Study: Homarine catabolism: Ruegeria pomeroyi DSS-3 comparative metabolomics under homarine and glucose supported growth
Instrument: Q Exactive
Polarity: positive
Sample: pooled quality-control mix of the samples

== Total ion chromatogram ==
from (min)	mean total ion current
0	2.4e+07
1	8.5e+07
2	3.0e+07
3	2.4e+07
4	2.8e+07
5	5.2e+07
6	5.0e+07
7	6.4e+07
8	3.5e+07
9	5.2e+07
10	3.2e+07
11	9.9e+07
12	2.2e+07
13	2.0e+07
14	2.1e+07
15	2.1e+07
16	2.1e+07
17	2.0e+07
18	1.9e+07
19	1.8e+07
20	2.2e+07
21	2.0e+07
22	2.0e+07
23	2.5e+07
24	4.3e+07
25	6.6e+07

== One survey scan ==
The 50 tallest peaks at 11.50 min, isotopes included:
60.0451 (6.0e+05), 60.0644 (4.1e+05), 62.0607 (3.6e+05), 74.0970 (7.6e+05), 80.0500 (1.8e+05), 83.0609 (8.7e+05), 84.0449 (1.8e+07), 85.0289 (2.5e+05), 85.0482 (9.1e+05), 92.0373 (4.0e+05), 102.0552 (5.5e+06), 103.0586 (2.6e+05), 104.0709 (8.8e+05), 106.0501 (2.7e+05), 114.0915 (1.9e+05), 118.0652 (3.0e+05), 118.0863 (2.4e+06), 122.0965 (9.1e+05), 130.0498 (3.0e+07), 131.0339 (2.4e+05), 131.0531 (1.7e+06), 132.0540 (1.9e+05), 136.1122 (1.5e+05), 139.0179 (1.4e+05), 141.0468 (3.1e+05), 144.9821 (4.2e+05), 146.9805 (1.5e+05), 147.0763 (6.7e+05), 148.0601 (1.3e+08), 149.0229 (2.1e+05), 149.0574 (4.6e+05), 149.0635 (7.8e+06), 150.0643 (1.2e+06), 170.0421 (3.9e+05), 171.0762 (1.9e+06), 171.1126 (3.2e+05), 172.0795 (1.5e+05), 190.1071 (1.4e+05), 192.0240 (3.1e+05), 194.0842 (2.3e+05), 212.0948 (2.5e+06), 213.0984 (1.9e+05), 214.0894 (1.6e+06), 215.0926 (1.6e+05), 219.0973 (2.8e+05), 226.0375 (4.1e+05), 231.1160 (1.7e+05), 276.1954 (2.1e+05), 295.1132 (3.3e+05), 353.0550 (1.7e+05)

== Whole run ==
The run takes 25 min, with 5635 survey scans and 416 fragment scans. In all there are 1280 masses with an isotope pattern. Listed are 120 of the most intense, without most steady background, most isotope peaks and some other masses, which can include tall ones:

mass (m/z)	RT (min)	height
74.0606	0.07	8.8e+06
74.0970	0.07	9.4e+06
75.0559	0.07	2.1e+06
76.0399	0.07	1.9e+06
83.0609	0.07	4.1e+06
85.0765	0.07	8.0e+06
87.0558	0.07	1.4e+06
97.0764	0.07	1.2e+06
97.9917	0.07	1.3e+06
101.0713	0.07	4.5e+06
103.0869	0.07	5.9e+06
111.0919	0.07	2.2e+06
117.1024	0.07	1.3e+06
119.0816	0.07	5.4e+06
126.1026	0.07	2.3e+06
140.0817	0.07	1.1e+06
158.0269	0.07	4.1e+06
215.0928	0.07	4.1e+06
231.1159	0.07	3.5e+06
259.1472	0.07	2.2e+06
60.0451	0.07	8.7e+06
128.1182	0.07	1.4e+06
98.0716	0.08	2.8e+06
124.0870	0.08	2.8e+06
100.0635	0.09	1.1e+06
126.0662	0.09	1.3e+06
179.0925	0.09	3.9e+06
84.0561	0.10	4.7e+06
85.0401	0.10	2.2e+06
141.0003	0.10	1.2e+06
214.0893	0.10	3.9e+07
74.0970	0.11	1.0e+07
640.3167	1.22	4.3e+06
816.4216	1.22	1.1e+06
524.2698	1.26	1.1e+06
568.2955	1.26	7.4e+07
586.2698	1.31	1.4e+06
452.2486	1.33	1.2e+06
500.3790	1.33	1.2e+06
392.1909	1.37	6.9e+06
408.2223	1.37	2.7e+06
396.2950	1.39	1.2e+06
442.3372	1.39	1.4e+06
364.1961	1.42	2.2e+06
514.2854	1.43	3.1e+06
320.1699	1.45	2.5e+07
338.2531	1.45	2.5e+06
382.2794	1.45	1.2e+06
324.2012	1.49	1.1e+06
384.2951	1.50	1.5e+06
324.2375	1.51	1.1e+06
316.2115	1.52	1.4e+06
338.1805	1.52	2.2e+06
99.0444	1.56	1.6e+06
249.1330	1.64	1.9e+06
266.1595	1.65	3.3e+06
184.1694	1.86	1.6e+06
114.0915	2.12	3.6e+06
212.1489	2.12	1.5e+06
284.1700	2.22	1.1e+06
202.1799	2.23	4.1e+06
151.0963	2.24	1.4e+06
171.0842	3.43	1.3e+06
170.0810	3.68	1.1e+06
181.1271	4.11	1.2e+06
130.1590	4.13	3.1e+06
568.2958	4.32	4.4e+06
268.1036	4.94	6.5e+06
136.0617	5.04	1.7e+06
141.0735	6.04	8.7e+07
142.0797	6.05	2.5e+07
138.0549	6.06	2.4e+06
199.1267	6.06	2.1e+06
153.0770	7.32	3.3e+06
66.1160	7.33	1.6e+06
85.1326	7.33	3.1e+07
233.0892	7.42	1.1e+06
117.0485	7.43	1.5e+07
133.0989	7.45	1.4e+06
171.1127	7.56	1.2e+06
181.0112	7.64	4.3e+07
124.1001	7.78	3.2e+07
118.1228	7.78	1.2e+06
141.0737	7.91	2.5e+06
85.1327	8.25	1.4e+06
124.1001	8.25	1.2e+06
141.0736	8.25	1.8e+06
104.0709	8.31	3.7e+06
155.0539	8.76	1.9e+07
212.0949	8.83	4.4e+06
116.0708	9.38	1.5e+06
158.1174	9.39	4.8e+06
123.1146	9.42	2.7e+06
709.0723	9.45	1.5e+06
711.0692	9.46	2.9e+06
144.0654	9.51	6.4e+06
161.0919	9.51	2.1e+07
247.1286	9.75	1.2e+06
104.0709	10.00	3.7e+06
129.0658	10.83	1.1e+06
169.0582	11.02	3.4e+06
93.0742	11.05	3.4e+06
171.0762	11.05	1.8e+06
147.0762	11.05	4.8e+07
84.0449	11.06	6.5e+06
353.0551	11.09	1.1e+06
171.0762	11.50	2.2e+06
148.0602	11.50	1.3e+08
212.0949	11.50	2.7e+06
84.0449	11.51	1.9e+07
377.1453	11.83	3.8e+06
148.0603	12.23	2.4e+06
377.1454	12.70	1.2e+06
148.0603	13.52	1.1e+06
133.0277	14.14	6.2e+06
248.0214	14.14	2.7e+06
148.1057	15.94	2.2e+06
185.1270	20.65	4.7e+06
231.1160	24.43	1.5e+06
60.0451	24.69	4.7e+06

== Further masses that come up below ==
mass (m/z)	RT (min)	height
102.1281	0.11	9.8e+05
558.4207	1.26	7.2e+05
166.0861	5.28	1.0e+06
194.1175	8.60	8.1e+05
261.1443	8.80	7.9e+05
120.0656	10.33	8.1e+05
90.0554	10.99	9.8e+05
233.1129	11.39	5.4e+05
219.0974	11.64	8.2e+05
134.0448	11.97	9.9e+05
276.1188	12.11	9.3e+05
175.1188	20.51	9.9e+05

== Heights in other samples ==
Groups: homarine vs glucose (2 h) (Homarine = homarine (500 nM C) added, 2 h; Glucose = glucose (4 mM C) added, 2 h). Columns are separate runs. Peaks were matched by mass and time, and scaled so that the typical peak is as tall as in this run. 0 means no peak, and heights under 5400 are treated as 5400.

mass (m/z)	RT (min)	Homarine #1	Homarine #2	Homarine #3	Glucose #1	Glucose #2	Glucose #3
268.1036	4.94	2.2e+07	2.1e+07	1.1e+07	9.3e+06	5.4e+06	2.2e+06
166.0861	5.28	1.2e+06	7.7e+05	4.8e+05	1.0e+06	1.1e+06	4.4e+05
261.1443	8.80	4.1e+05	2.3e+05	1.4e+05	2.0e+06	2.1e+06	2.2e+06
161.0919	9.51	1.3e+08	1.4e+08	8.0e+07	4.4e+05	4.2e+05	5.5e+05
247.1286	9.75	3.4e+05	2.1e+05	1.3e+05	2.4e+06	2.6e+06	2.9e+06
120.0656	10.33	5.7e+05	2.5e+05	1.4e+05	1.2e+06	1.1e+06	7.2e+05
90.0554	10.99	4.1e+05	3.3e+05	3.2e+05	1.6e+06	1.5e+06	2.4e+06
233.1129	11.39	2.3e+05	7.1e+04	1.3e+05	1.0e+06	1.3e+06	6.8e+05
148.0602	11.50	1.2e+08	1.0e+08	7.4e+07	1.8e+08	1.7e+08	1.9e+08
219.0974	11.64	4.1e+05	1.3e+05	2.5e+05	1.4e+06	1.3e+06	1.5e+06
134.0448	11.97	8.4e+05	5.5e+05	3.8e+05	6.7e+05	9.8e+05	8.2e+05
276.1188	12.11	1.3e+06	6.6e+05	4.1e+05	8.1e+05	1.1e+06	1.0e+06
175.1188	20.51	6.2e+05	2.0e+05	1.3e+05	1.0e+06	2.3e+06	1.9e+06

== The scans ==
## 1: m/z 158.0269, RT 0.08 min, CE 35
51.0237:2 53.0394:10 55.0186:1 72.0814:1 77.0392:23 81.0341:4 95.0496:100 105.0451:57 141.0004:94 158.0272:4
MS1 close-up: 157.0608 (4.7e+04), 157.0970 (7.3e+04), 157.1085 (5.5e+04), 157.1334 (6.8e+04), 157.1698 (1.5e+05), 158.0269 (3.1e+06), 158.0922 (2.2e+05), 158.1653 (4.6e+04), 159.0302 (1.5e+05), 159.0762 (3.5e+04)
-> Putatively Benzenesulfonamide (C6H7NO2S, [M+H]+): N=S(=O)(O)c1ccccc1.
Peak assignments:
  158.0272: C6H8NO2S+ precursor
  141.0004: C6H5O2S+ (loss of NH3)
  95.0496: C6H7O+ (loss of HNOS)
  81.0341: C5H5O+ (loss of CH3NOS)
  77.0392: C6H5+ phenyl
  55.0186: C3H3O+ (loss of C3H5NOS)
  53.0394: C4H5+ (loss of C2H3NO2S)

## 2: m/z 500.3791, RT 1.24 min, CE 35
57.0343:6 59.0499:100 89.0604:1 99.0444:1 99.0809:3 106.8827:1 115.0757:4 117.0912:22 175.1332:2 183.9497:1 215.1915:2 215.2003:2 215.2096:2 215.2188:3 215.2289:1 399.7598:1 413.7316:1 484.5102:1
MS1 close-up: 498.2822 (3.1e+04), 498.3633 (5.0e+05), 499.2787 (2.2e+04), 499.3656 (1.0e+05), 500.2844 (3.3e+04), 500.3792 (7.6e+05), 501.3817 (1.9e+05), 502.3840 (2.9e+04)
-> Likely PPG (8), CC(O)COC(C)COC(C)COC(C)COC(C)COC(C)COC(C)COC(C)CO (C24H50O9, [M+NH4]+). Likely class: Organooxygen compounds.
Candidates for C24H50O9 [M+NH4]+, with the chance of each:
  PPG (8), CC(O)COC(C)COC(C)COC(C)COC(C)COC(C)COC(C)COC(C)CO (0.71)
  CC(O)COC(C)COC(C)COC(C)COCC(C)OCC(C)OCC(C)OCC(C)O (0.06)
  something else (0.23)
Peak assignments:
  117.0912: C6H13O2+
  59.0499: C3H7O+
  57.0343: C3H5O+

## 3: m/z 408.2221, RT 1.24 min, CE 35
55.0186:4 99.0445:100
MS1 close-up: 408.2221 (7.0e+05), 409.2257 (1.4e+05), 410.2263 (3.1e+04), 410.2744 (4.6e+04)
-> [M+NH4]+ of C18H30O9; best candidate, uncertain: C=CC(=O)OCCOCCOCCOCCOCCOCCOC(=O)C=C.
Candidates for C18H30O9 [M+NH4]+, with the chance of each:
  C=CC(=O)OCCOCCOCCOCCOCCOCCOC(=O)C=C (0.63)
  C=CC(=O)OC(C)OCCOCCOCCOCCOC(C)OC(=O)C=C (0.05)
  something else (0.32)
Peak assignments:
  99.0445: C5H7O2+
  55.0186: C3H3O+

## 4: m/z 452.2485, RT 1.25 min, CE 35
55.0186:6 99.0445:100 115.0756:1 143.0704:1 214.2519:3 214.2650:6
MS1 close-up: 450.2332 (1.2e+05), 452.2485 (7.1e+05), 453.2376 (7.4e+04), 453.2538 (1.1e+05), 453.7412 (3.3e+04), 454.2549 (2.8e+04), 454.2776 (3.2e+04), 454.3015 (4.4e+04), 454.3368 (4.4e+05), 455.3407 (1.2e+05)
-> Likely C=CC(=O)OCCOCCOCCOCCOCCOCCOCCOC(=O)C=C (C20H34O10, [M+NH4]+). Likely class: Carboxylic acids and derivatives.
Candidates for C20H34O10 [M+NH4]+, with the chance of each:
  C=CC(=O)OCCOCCOCCOCCOCCOCCOCCOC(=O)C=C (0.74)
  something else (0.26)
Peak assignments:
  99.0445: C5H7O2+ (piece *CCOC(=O)C=C)
  55.0186: C3H3O+

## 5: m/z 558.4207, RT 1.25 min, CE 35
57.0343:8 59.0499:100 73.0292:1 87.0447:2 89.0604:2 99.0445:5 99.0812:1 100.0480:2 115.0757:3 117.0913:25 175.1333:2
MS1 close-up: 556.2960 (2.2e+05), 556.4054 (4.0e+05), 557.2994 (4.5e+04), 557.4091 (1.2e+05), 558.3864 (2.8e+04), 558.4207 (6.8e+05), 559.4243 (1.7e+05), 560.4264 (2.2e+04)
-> C27H56O10, seen as [M+NH4]+; assigned to PPG (9), CC(O)COC(C)COC(C)COC(C)COC(C)COC(C)COC(C)COC(C)COC(C)CO. Likely class: Organooxygen compounds.
Candidates for C27H56O10 [M+NH4]+, with the chance of each:
  PPG (9), CC(O)COC(C)COC(C)COC(C)COC(C)COC(C)COC(C)COC(C)COC(C)CO (0.97)
  something else (0.03)
Peak assignments:
  117.0913: C6H13O2+
  99.0445: C5H7O2+
  59.0499: C3H7O+
  57.0343: C3H5O+

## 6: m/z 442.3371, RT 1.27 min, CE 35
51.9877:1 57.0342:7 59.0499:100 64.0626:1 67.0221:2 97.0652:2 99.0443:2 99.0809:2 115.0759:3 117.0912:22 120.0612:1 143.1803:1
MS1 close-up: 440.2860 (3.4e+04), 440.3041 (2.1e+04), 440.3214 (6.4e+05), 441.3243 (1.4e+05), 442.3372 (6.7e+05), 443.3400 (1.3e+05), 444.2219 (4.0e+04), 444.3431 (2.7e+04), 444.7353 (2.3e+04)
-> Likely PPG (7), CC(O)COC(C)COC(C)COC(C)COC(C)COC(C)COC(C)CO (C21H44O8, [M+NH4]+).
Candidates for C21H44O8 [M+NH4]+, with the chance of each:
  PPG (7), CC(O)COC(C)COC(C)COC(C)COC(C)COC(C)COC(C)CO (0.83)
  CC(O)COCC(C)OCC(C)OCC(C)OCC(C)OCC(C)OCC(C)O (0.03)
  something else (0.14)
Peak assignments:
  117.0912: C6H13O2+
  59.0499: C3H7O+
  57.0342: C3H5O+

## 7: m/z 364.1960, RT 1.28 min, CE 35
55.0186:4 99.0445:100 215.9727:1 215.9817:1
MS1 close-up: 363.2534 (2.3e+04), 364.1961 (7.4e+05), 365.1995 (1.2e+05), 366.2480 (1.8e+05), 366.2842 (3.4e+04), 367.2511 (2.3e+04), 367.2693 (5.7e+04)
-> Likely C=CC(=O)OCCOCCOCCOCCOCCOC(=O)C=C (C16H26O8, [M+NH4]+). Likely class: Carboxylic acids and derivatives.
Candidates for C16H26O8 [M+NH4]+, with the chance of each:
  C=CC(=O)OCCOCCOCCOCCOCCOC(=O)C=C (0.77)
  something else (0.23)
Peak assignments:
  99.0445: C5H7O2+ (piece *CCOC(=O)C=C)
  55.0186: C3H3O+

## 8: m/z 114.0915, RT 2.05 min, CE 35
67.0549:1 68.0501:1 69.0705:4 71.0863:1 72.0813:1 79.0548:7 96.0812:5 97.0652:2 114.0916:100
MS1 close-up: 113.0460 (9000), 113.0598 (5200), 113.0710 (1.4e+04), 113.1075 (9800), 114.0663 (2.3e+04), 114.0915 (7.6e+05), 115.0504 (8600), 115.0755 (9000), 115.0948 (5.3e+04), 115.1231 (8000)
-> Neutral formula C6H11NO ([M+H]+); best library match Caprolactam, SMILES O=C1CCCCCN1. Belongs to Lactams.
Peak assignments:
  114.0916: C6H12NO+ precursor
  97.0652: C6H9O+ (loss of NH3)
  96.0812: C6H10N+ (loss of H2O)
  79.0548: C6H7+ (loss of H2O + NH3)
  72.0813: C4H10N+ (loss of C2H2O)
  71.0863: C5H11+ (loss of HNCO)
  69.0705: C5H9+ (loss of CH3NO)
  68.0501: C4H6N+ (loss of C2H6O)
  67.0549: C5H7+ (loss of CH5NO)

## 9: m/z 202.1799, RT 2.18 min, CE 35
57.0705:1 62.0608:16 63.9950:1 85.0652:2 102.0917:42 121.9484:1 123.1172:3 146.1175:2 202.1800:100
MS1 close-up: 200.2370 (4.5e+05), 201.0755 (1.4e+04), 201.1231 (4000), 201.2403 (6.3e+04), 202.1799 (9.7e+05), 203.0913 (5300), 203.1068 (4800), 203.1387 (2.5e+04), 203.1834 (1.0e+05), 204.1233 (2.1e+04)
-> Likely 4-Hydroxy-1-(2-hydroxyethyl)-2,2,6,6-tetramethylpiperidine, CC1(C)CC(O)CC(C)(C)N1CCO (C11H23NO2, [M+H]+). Likely class: Piperidines.
Candidates for C11H23NO2 [M+H]+, with the chance of each:
  4-Hydroxy-1-(2-hydroxyethyl)-2,2,6,6-tetramethylpiperidine, CC1(C)CC(O)CC(C)(C)N1CCO (0.78)
  1-(2-hydroxyethyl)-2,2,5,6-tetramethylpiperidin-4-ol, CC1C(O)CC(C)(C)N(CCO)C1C (0.04)
  1-(2-hydroxyethyl)-2,2,5,5-tetramethylpiperidin-4-ol, CC1(C)CN(CCO)C(C)(C)CC1O (0.04)
  something else (0.14)
Peak assignments:
  202.1800: C11H24NO2+ precursor
  146.1175: C7H16NO2+ (loss of C4H8)
  123.1172: C9H15+
  102.0917: C5H12NO+ (loss of C6H12O)
  85.0652: C5H9O+ (loss of C6H15NO)
  62.0608: C2H8NO+ (loss of C9H16O)

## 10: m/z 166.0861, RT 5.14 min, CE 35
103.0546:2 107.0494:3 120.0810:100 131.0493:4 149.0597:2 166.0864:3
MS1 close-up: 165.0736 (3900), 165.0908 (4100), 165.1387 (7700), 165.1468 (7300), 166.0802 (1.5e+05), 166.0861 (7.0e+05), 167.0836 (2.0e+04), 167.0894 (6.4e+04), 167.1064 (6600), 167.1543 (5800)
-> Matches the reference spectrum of Phenylalanine. Formula C9H11NO2, ion [M+H]+, structure c1cccc(CC(N)C(=O)O)c1.
Peak assignments:
  166.0864: C9H12NO2+ precursor
  149.0597: C9H9O2+ (loss of NH3)
  131.0493: C9H7O+ (loss of H2O + NH3)
  120.0810: C8H10N+ (loss of CH2O2)
  107.0494: C7H7O+ (loss of C2H5NO)
  103.0546: C8H7+ (loss of CH5NO2)

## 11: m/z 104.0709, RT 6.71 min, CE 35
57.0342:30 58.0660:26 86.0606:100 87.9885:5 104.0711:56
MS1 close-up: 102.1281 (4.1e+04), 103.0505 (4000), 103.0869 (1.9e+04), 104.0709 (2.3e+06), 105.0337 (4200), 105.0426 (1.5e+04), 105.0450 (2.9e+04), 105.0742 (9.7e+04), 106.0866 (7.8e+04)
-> [M+H]+ of C4H9NO2; best candidate, uncertain: 3-aminoisobutanoic acid, CC(CN)C(=O)O.
Candidates for C4H9NO2 [M+H]+, with the chance of each:
  3-aminoisobutanoic acid, CC(CN)C(=O)O (0.62)
  something else (0.38)
Peak assignments:
  104.0711: C4H10NO2+ precursor
  86.0606: C4H8NO+ (loss of H2O)
  58.0660: C3H8N+ (loss of CH2O2)
  57.0342: C3H5O+ (loss of CH5NO)

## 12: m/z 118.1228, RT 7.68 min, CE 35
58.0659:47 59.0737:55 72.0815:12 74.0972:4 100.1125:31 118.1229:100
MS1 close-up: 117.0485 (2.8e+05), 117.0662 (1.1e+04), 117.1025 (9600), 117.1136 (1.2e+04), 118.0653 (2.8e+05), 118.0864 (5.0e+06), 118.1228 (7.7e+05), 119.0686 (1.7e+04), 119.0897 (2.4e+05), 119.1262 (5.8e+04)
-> Likely N,N-Diethylethanolamine, CCN(CC)CCO (C6H15NO, [M+H]+). Likely class: Organonitrogen compounds. The spectrum may be mixed.
Candidates for C6H15NO [M+H]+, with the chance of each:
  N,N-Diethylethanolamine, CCN(CC)CCO (0.85)
  something else (0.15)
Peak assignments:
  118.1229: C6H16NO+ precursor
  100.1125: C6H14N+ (loss of H2O)
  74.0972: C4H12N+ (loss of C2H4O)
  72.0815: C4H10N+ (loss of C2H6O)
  58.0659: C3H8N+ (loss of C3H8O)

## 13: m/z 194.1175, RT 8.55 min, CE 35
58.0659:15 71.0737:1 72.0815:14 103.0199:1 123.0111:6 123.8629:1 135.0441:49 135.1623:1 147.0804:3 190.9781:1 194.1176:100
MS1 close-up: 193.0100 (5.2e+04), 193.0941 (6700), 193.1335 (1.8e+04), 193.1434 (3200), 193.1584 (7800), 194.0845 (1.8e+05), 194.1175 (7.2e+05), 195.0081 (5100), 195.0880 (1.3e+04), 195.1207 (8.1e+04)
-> Likely 3,4-Methylenedioxy-N-methylamphetamine (MDMA), CNC(C)Cc1ccc2c(c1)OCO2 (C11H15NO2, [M+H]+). Likely class: Benzodioxoles.
Candidates for C11H15NO2 [M+H]+, with the chance of each:
  3,4-Methylenedioxy-N-methylamphetamine (MDMA), CNC(C)Cc1ccc2c(c1)OCO2 (0.87)
  1,3-Benzodioxolylbutanamine, CCC(N)Cc1ccc2c(c1)OCO2 (0.08)
  something else (0.05)
Peak assignments:
  194.1176: C11H16NO2+ precursor
  147.0804: C10H11O+ (loss of CH5NO)
  135.0441: C8H7O2+ methylenedioxybenzyl or methoxybenzoyl
  72.0815: C4H10N+ (piece *CC(C)NC)
  58.0659: C3H8N+ (loss of C8H8O2)

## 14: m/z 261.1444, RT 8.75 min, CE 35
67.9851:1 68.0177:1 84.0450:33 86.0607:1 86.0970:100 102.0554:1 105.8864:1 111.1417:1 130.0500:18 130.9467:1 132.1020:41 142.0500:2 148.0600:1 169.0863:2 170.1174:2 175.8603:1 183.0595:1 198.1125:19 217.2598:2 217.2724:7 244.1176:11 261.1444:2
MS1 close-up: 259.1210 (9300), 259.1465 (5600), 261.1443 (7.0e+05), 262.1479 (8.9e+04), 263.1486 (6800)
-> Neutral formula C11H20N2O5 ([M+H]+); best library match gamma-Glutamylleucine, SMILES CC(C)CC(N=C(O)CCC(N)C(=O)O)C(=O)O. A positional isomer or stereoisomer could give the same spectrum. Class: Organic acids and derivatives / Carboxylic acids and derivatives.
Peak assignments:
  261.1444: C11H21N2O5+ precursor
  244.1176: C11H18NO5+ (loss of NH3)
  198.1125: C10H16NO3+ (loss of CH5NO2)
  170.1174: C9H16NO2+ (loss of C2H5NO3)
  169.0863: C9H13O3+ (loss of C2H8N2O2)
  142.0500: C6H8NO3+ (loss of C5H13NO2)
  132.1020: C6H14NO2+ (loss of C5H7NO3)
  130.0500: C5H8NO3+ (loss of C6H13NO2)
  102.0554: C4H8NO2+ (loss of C7H13NO3)
  86.0970: C5H12N+ (loss of C6H9NO5)
  86.0607: C4H8NO+ (loss of C7H13NO4)
  84.0450: C4H6NO+ (loss of C7H15NO4)

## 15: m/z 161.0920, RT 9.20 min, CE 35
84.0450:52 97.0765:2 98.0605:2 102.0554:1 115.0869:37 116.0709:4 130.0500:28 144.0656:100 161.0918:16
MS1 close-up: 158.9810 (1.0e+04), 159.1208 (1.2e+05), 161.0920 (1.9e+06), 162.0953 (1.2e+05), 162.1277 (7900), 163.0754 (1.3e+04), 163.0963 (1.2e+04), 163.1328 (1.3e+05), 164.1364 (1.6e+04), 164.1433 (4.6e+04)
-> [M+H]+ of C6H12N2O3; best candidate, uncertain: N5-methylglutamine, CNC(=O)CCC(N)C(=O)O. Likely class: Carboxylic acids and derivatives.
Candidates for C6H12N2O3 [M+H]+, with the chance of each:
  N5-methylglutamine, CNC(=O)CCC(N)C(=O)O (0.69)
  something else (0.31)
Peak assignments:
  161.0918: C6H13N2O3+ precursor
  144.0656: C6H10NO3+ (loss of NH3)
  130.0500: C5H8NO3+ (loss of CH5N)
  115.0869: C5H11N2O+ (loss of CH2O2)
  84.0450: C4H6NO+ (loss of C2H7NO2)

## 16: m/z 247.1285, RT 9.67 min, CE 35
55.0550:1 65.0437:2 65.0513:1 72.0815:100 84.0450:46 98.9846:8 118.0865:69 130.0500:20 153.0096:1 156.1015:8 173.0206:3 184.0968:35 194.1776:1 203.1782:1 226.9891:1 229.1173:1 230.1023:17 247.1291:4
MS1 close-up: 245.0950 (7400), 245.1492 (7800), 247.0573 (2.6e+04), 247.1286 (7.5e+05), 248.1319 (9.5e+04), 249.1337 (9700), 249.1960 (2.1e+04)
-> Likely gamma-glutamylvaline, CC(C)C(NC(=O)CCC(N)C(=O)O)C(=O)O (C10H18N2O5, [M+H]+).
Candidates for C10H18N2O5 [M+H]+, with the chance of each:
  gamma-glutamylvaline, CC(C)C(NC(=O)CCC(N)C(=O)O)C(=O)O (0.71)
  2-amino-5-[[(1S)-1-carboxybutyl]amino]-5-oxopentanoic acid, CCCC(NC(=O)CCC(N)C(=O)O)C(=O)O (0.04)
  something else (0.25)
Peak assignments:
  247.1291: C10H19N2O5+ precursor
  230.1023: C10H16NO5+ (loss of NH3)
  184.0968: C9H14NO3+ (loss of CH5NO2)
  156.1015: C8H14NO2+ (loss of C2H5NO3)
  130.0500: C5H8NO3+ (piece *C(=O)CCC(N)C(=O)O)
  118.0865: C5H12NO2+ (piece *NC(C(=O)O)C(C)C)
  84.0450: C4H6NO+ (loss of C6H13NO4)
  72.0815: C4H10N+ valine immonium

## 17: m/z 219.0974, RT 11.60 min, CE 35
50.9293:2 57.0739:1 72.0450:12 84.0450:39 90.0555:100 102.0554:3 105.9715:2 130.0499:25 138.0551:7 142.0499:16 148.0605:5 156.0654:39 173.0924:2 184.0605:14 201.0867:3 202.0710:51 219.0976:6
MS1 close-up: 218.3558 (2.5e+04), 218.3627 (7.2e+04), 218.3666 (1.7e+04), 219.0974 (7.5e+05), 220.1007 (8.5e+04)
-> Likely gamma-glutamyl-beta-alanine, NC(CCC(=O)NCCC(=O)O)C(=O)O (C8H14N2O5, [M+H]+).
Candidates for C8H14N2O5 [M+H]+, with the chance of each:
  gamma-glutamyl-beta-alanine, NC(CCC(=O)NCCC(=O)O)C(=O)O (0.78)
  CC(NC(=O)CCC(N)C(=O)O)C(=O)O (0.04)
  something else (0.18)
Peak assignments:
  219.0976: C8H15N2O5+ precursor
  202.0710: C8H12NO5+ (loss of NH3)
  184.0605: C8H10NO4+ (loss of H2O + NH3)
  156.0654: C7H10NO3+ (loss of CH5NO2)
  148.0605: C5H10NO4+ (loss of C3H5NO)
  142.0499: C6H8NO3+ (loss of C2H7NO2)
  138.0551: C7H8NO2+
  130.0499: C5H8NO3+ (loss of C3H7NO2)
  90.0555: C3H8NO2+ (loss of C5H7NO3)
  84.0450: C4H6NO+ (loss of C4H9NO4)
  72.0450: C3H6NO+ (loss of C5H9NO4)

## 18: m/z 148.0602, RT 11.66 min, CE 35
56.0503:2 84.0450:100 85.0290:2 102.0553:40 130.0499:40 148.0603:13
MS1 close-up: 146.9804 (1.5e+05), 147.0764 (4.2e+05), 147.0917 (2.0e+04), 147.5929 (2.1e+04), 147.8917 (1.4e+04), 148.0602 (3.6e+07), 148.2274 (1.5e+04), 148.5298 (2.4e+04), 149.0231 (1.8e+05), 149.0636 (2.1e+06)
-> [M+H]+ of glutamic acid (C5H9NO4); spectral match. NC(CCC(=O)O)C(=O)O. Class: Organic acids and derivatives / Carboxylic acids and derivatives.
Peak assignments:
  148.0603: C5H10NO4+ precursor
  130.0499: C5H8NO3+ (loss of H2O)
  102.0553: C4H8NO2+ (loss of CH2O2)
  85.0290: C4H5O2+ (loss of CH5NO2)
  84.0450: C4H6NO+ (loss of CH2O2 + H2O)
  56.0503: C3H6N+ (loss of C2H4O4)

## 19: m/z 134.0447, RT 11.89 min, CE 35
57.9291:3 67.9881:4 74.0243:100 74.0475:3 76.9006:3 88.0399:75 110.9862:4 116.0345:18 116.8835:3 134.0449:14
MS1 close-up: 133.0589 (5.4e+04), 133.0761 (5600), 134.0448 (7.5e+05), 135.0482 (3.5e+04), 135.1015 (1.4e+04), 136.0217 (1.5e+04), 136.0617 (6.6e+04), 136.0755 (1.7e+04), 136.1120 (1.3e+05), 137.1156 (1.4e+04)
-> C4H7NO4, seen as [M+H]+; assigned to Aspartic acid, NC(CC(=O)O)C(=O)O.
Candidates for C4H7NO4 [M+H]+, with the chance of each:
  Aspartic acid, NC(CC(=O)O)C(=O)O (0.96)
  something else (0.04)
Peak assignments:
  134.0449: C4H8NO4+ precursor
  116.0345: C4H6NO3+ (loss of H2O)
  88.0399: C3H6NO2+ (loss of CH2O2)
  74.0243: C2H4NO2+ (loss of C2H4O2)

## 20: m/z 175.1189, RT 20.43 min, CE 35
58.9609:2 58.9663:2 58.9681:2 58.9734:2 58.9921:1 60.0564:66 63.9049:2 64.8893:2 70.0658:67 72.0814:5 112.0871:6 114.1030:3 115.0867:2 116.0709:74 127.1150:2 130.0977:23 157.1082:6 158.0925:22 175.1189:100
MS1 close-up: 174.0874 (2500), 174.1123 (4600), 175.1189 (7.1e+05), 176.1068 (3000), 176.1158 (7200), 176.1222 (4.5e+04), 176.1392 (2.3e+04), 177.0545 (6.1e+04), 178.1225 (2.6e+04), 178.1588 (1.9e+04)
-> Neutral formula C6H14N4O2 ([M+H]+); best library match Arginine, SMILES NC(=N)NCCCC(N)C(=O)O.
Peak assignments:
  175.1189: C6H15N4O2+ precursor
  158.0925: C6H12N3O2+ (loss of NH3)
  157.1082: C6H13N4O+ (loss of H2O)
  130.0977: C5H12N3O+ (loss of CH3NO)
  116.0709: C5H10NO2+ (piece *CCCC(N)C(=O)O)
  115.0867: C5H11N2O+ (loss of CH4N2O)
  114.1030: C5H12N3+ (loss of CH3NO2)
  112.0871: C5H10N3+ (loss of CH5NO2)
  72.0814: C4H10N+ (loss of C2H5N3O2)
  70.0658: C4H8N+ (loss of C2H7N3O2)

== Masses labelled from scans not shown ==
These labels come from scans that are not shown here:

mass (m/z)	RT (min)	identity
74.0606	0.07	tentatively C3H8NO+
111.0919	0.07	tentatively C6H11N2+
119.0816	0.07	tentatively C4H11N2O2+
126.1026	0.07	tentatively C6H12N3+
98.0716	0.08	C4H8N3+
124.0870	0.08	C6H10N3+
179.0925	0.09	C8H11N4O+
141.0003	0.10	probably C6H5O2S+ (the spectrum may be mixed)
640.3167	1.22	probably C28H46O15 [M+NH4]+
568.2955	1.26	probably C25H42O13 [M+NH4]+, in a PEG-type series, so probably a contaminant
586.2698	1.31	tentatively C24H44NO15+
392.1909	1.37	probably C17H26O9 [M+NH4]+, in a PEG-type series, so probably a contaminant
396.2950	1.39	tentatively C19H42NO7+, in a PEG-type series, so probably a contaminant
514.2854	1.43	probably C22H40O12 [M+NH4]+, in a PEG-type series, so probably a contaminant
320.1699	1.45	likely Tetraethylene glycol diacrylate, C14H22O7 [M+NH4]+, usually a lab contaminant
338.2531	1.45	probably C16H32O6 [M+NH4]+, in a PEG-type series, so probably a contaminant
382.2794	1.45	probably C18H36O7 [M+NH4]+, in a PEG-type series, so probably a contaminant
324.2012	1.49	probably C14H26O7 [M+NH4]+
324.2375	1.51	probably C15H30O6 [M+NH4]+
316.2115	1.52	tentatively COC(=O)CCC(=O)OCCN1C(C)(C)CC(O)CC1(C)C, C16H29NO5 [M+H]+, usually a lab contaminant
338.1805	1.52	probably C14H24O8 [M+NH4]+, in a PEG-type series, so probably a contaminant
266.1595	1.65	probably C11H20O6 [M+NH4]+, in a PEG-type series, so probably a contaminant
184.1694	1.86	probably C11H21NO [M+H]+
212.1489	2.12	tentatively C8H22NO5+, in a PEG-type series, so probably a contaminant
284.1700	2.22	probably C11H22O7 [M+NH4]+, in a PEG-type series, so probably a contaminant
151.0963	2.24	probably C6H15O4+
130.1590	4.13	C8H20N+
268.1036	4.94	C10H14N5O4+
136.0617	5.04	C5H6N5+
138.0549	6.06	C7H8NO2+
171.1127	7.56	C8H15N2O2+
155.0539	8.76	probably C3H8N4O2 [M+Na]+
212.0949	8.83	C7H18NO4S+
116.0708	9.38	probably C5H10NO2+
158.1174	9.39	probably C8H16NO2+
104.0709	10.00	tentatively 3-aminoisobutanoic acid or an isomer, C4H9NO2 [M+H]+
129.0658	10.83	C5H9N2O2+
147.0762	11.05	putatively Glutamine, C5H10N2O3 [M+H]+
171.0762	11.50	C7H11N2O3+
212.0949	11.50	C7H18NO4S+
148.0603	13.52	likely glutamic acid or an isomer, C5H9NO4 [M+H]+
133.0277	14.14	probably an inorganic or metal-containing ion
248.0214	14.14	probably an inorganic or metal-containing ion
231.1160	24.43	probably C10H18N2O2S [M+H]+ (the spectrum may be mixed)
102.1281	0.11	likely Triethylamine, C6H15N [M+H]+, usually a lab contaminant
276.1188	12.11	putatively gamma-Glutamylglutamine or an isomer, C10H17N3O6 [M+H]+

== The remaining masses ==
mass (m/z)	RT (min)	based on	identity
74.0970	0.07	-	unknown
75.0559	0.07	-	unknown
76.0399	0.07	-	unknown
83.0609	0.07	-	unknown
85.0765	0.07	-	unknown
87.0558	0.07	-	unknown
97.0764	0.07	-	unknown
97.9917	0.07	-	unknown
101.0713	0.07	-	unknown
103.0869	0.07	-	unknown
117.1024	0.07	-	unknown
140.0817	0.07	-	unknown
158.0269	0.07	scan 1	putatively Benzenesulfonamide, C6H7NO2S [M+H]+
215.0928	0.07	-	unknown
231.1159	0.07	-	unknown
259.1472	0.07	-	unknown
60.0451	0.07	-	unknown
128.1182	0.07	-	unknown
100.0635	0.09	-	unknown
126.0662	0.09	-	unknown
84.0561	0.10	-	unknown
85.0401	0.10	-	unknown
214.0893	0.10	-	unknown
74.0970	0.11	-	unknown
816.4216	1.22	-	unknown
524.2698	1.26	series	probably a PEG-type polymer or detergent, in a series with steps of C2H4O
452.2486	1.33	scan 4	likely C=CC(=O)OCCOCCOCCOCCOCCOCCOCCOC(=O)C=C, C20H34O10 [M+NH4]+, usually a lab contaminant
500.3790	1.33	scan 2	likely PPG (8), C24H50O9 [M+NH4]+, usually a lab contaminant
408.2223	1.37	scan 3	tentatively C=CC(=O)OCCOCCOCCOCCOCCOCCOC(=O)C=C, C18H30O9 [M+NH4]+, usually a lab contaminant
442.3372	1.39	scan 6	likely PPG (7), C21H44O8 [M+NH4]+, usually a lab contaminant
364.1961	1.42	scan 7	likely C=CC(=O)OCCOCCOCCOCCOCCOC(=O)C=C, C16H26O8 [M+NH4]+, usually a lab contaminant
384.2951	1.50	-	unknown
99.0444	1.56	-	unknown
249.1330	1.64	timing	probably [M+H]+ of the molecule that gives 266.1595 (C11H20O6), in a PEG-type series, so probably a contaminant
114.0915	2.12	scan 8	putatively Caprolactam, C6H11NO [M+H]+, usually a lab contaminant
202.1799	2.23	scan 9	likely 4-Hydroxy-1-(2-hydroxyethyl)-2,2,6,6-tetramethylpiperidine, C11H23NO2 [M+H]+, usually a lab contaminant
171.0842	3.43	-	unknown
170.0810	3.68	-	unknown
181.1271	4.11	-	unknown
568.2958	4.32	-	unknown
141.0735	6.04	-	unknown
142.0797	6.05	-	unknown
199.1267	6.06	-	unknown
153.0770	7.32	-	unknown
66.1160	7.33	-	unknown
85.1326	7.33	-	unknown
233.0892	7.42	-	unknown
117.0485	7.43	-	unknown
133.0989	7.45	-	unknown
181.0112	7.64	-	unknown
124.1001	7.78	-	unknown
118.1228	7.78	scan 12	likely N,N-Diethylethanolamine, C6H15NO [M+H]+ (the spectrum may be mixed), usually a lab contaminant
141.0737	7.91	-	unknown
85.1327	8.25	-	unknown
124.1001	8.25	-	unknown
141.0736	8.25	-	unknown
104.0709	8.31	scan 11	tentatively 3-aminoisobutanoic acid, C4H9NO2 [M+H]+
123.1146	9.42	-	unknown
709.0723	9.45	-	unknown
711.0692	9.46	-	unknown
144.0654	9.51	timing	probably [M+H-NH3]+ of the molecule that gives 161.0919 (tentatively N5-methylglutamine)
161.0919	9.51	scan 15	tentatively N5-methylglutamine, C6H12N2O3 [M+H]+
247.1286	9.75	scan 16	likely gamma-glutamylvaline, C10H18N2O5 [M+H]+
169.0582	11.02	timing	probably [M+Na]+ of the molecule that gives 147.0762 (putatively Glutamine)
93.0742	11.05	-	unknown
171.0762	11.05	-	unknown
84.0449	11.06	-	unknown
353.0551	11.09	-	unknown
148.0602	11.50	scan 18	putatively glutamic acid, C5H9NO4 [M+H]+
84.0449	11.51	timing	probably an in-source fragment of the molecule that gives 148.0602 (putatively glutamic acid)
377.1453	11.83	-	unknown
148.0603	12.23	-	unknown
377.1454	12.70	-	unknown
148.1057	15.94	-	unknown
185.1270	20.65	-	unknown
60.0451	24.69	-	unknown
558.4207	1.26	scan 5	PPG (9), C27H56O10 [M+NH4]+, usually a lab contaminant
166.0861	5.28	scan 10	putatively Phenylalanine, C9H11NO2 [M+H]+
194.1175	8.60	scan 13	likely 3,4-Methylenedioxy-N-methylamphetamine (MDMA), C11H15NO2 [M+H]+
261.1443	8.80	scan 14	putatively gamma-Glutamylleucine or an isomer, C11H20N2O5 [M+H]+
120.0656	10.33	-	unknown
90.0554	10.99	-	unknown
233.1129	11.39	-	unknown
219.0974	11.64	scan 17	likely gamma-glutamyl-beta-alanine, C8H14N2O5 [M+H]+
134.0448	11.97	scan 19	Aspartic acid, C4H7NO4 [M+H]+
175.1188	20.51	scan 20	putatively Arginine, C6H14N4O2 [M+H]+

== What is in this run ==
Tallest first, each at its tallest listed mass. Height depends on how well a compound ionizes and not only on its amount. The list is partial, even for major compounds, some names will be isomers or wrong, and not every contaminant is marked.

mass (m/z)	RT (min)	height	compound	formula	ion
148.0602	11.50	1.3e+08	putatively glutamic acid	C5H9NO4	[M+H]+
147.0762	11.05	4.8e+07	putatively Glutamine	C5H10N2O3	[M+H]+
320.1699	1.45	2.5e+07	likely Tetraethylene glycol diacrylate, usually a lab contaminant	C14H22O7	[M+NH4]+
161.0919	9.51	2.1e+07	tentatively N5-methylglutamine	C6H12N2O3	[M+H]+
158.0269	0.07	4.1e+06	putatively Benzenesulfonamide	C6H7NO2S	[M+H]+
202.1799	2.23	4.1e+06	likely 4-Hydroxy-1-(2-hydroxyethyl)-2,2,6,6-tetramethylpiperidine, usually a lab contaminant	C11H23NO2	[M+H]+
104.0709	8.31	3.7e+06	tentatively 3-aminoisobutanoic acid	C4H9NO2	[M+H]+
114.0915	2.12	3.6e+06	putatively Caprolactam, usually a lab contaminant	C6H11NO	[M+H]+
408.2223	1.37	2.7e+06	tentatively C=CC(=O)OCCOCCOCCOCCOCCOCCOC(=O)C=C, usually a lab contaminant	C18H30O9	[M+NH4]+
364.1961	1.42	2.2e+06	likely C=CC(=O)OCCOCCOCCOCCOCCOC(=O)C=C, usually a lab contaminant	C16H26O8	[M+NH4]+
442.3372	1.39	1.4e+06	likely PPG (7), usually a lab contaminant	C21H44O8	[M+NH4]+
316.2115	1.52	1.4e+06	tentatively COC(=O)CCC(=O)OCCN1C(C)(C)CC(O)CC1(C)C, usually a lab contaminant	C16H29NO5	[M+H]+
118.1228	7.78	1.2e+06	likely N,N-Diethylethanolamine (the spectrum may be mixed), usually a lab contaminant	C6H15NO	[M+H]+
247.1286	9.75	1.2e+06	likely gamma-glutamylvaline	C10H18N2O5	[M+H]+
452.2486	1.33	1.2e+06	likely C=CC(=O)OCCOCCOCCOCCOCCOCCOCCOC(=O)C=C, usually a lab contaminant	C20H34O10	[M+NH4]+
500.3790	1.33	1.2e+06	likely PPG (8), usually a lab contaminant	C24H50O9	[M+NH4]+
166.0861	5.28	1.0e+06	putatively Phenylalanine	C9H11NO2	[M+H]+
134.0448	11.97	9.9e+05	Aspartic acid	C4H7NO4	[M+H]+
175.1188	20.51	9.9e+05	putatively Arginine	C6H14N4O2	[M+H]+
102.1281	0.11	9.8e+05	likely Triethylamine, usually a lab contaminant	C6H15N	[M+H]+
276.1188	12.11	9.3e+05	putatively gamma-Glutamylglutamine or an isomer	C10H17N3O6	[M+H]+
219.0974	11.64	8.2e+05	likely gamma-glutamyl-beta-alanine	C8H14N2O5	[M+H]+
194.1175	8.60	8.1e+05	likely 3,4-Methylenedioxy-N-methylamphetamine (MDMA)	C11H15NO2	[M+H]+
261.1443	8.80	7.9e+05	putatively gamma-Glutamylleucine or an isomer	C11H20N2O5	[M+H]+
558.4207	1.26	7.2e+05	PPG (9), usually a lab contaminant	C27H56O10	[M+NH4]+

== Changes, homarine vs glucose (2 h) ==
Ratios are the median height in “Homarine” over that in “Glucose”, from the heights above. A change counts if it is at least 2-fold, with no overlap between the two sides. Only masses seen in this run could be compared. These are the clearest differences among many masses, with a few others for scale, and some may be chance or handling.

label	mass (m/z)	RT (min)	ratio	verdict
tentatively N5-methylglutamine, C6H12N2O3 [M+H]+	161.0919	9.51	300	more in Homarine
C10H14N5O4+	268.1036	4.94	3.9	more in Homarine
putatively Phenylalanine, C9H11NO2 [M+H]+	166.0861	5.28	0.77	not clearly different
Aspartic acid, C4H7NO4 [M+H]+	134.0448	11.97	0.671	not clearly different
putatively gamma-Glutamylglutamine or an isomer, C10H17N3O6 [M+H]+	276.1188	12.11	0.66	not clearly different
putatively glutamic acid, C5H9NO4 [M+H]+	148.0602	11.50	0.56	not clearly different
unknown	120.0656	10.33	0.23	less in Homarine
unknown	90.0554	10.99	0.21	less in Homarine
likely gamma-glutamyl-beta-alanine, C8H14N2O5 [M+H]+	219.0974	11.64	0.18	less in Homarine
unknown	233.1129	11.39	0.13	less in Homarine
putatively gamma-Glutamylleucine or an isomer, C11H20N2O5 [M+H]+	261.1443	8.80	0.11	less in Homarine
putatively Arginine, C6H14N4O2 [M+H]+	175.1188	20.51	0.11	less in Homarine
likely gamma-glutamylvaline, C10H18N2O5 [M+H]+	247.1286	9.75	0.081	less in Homarine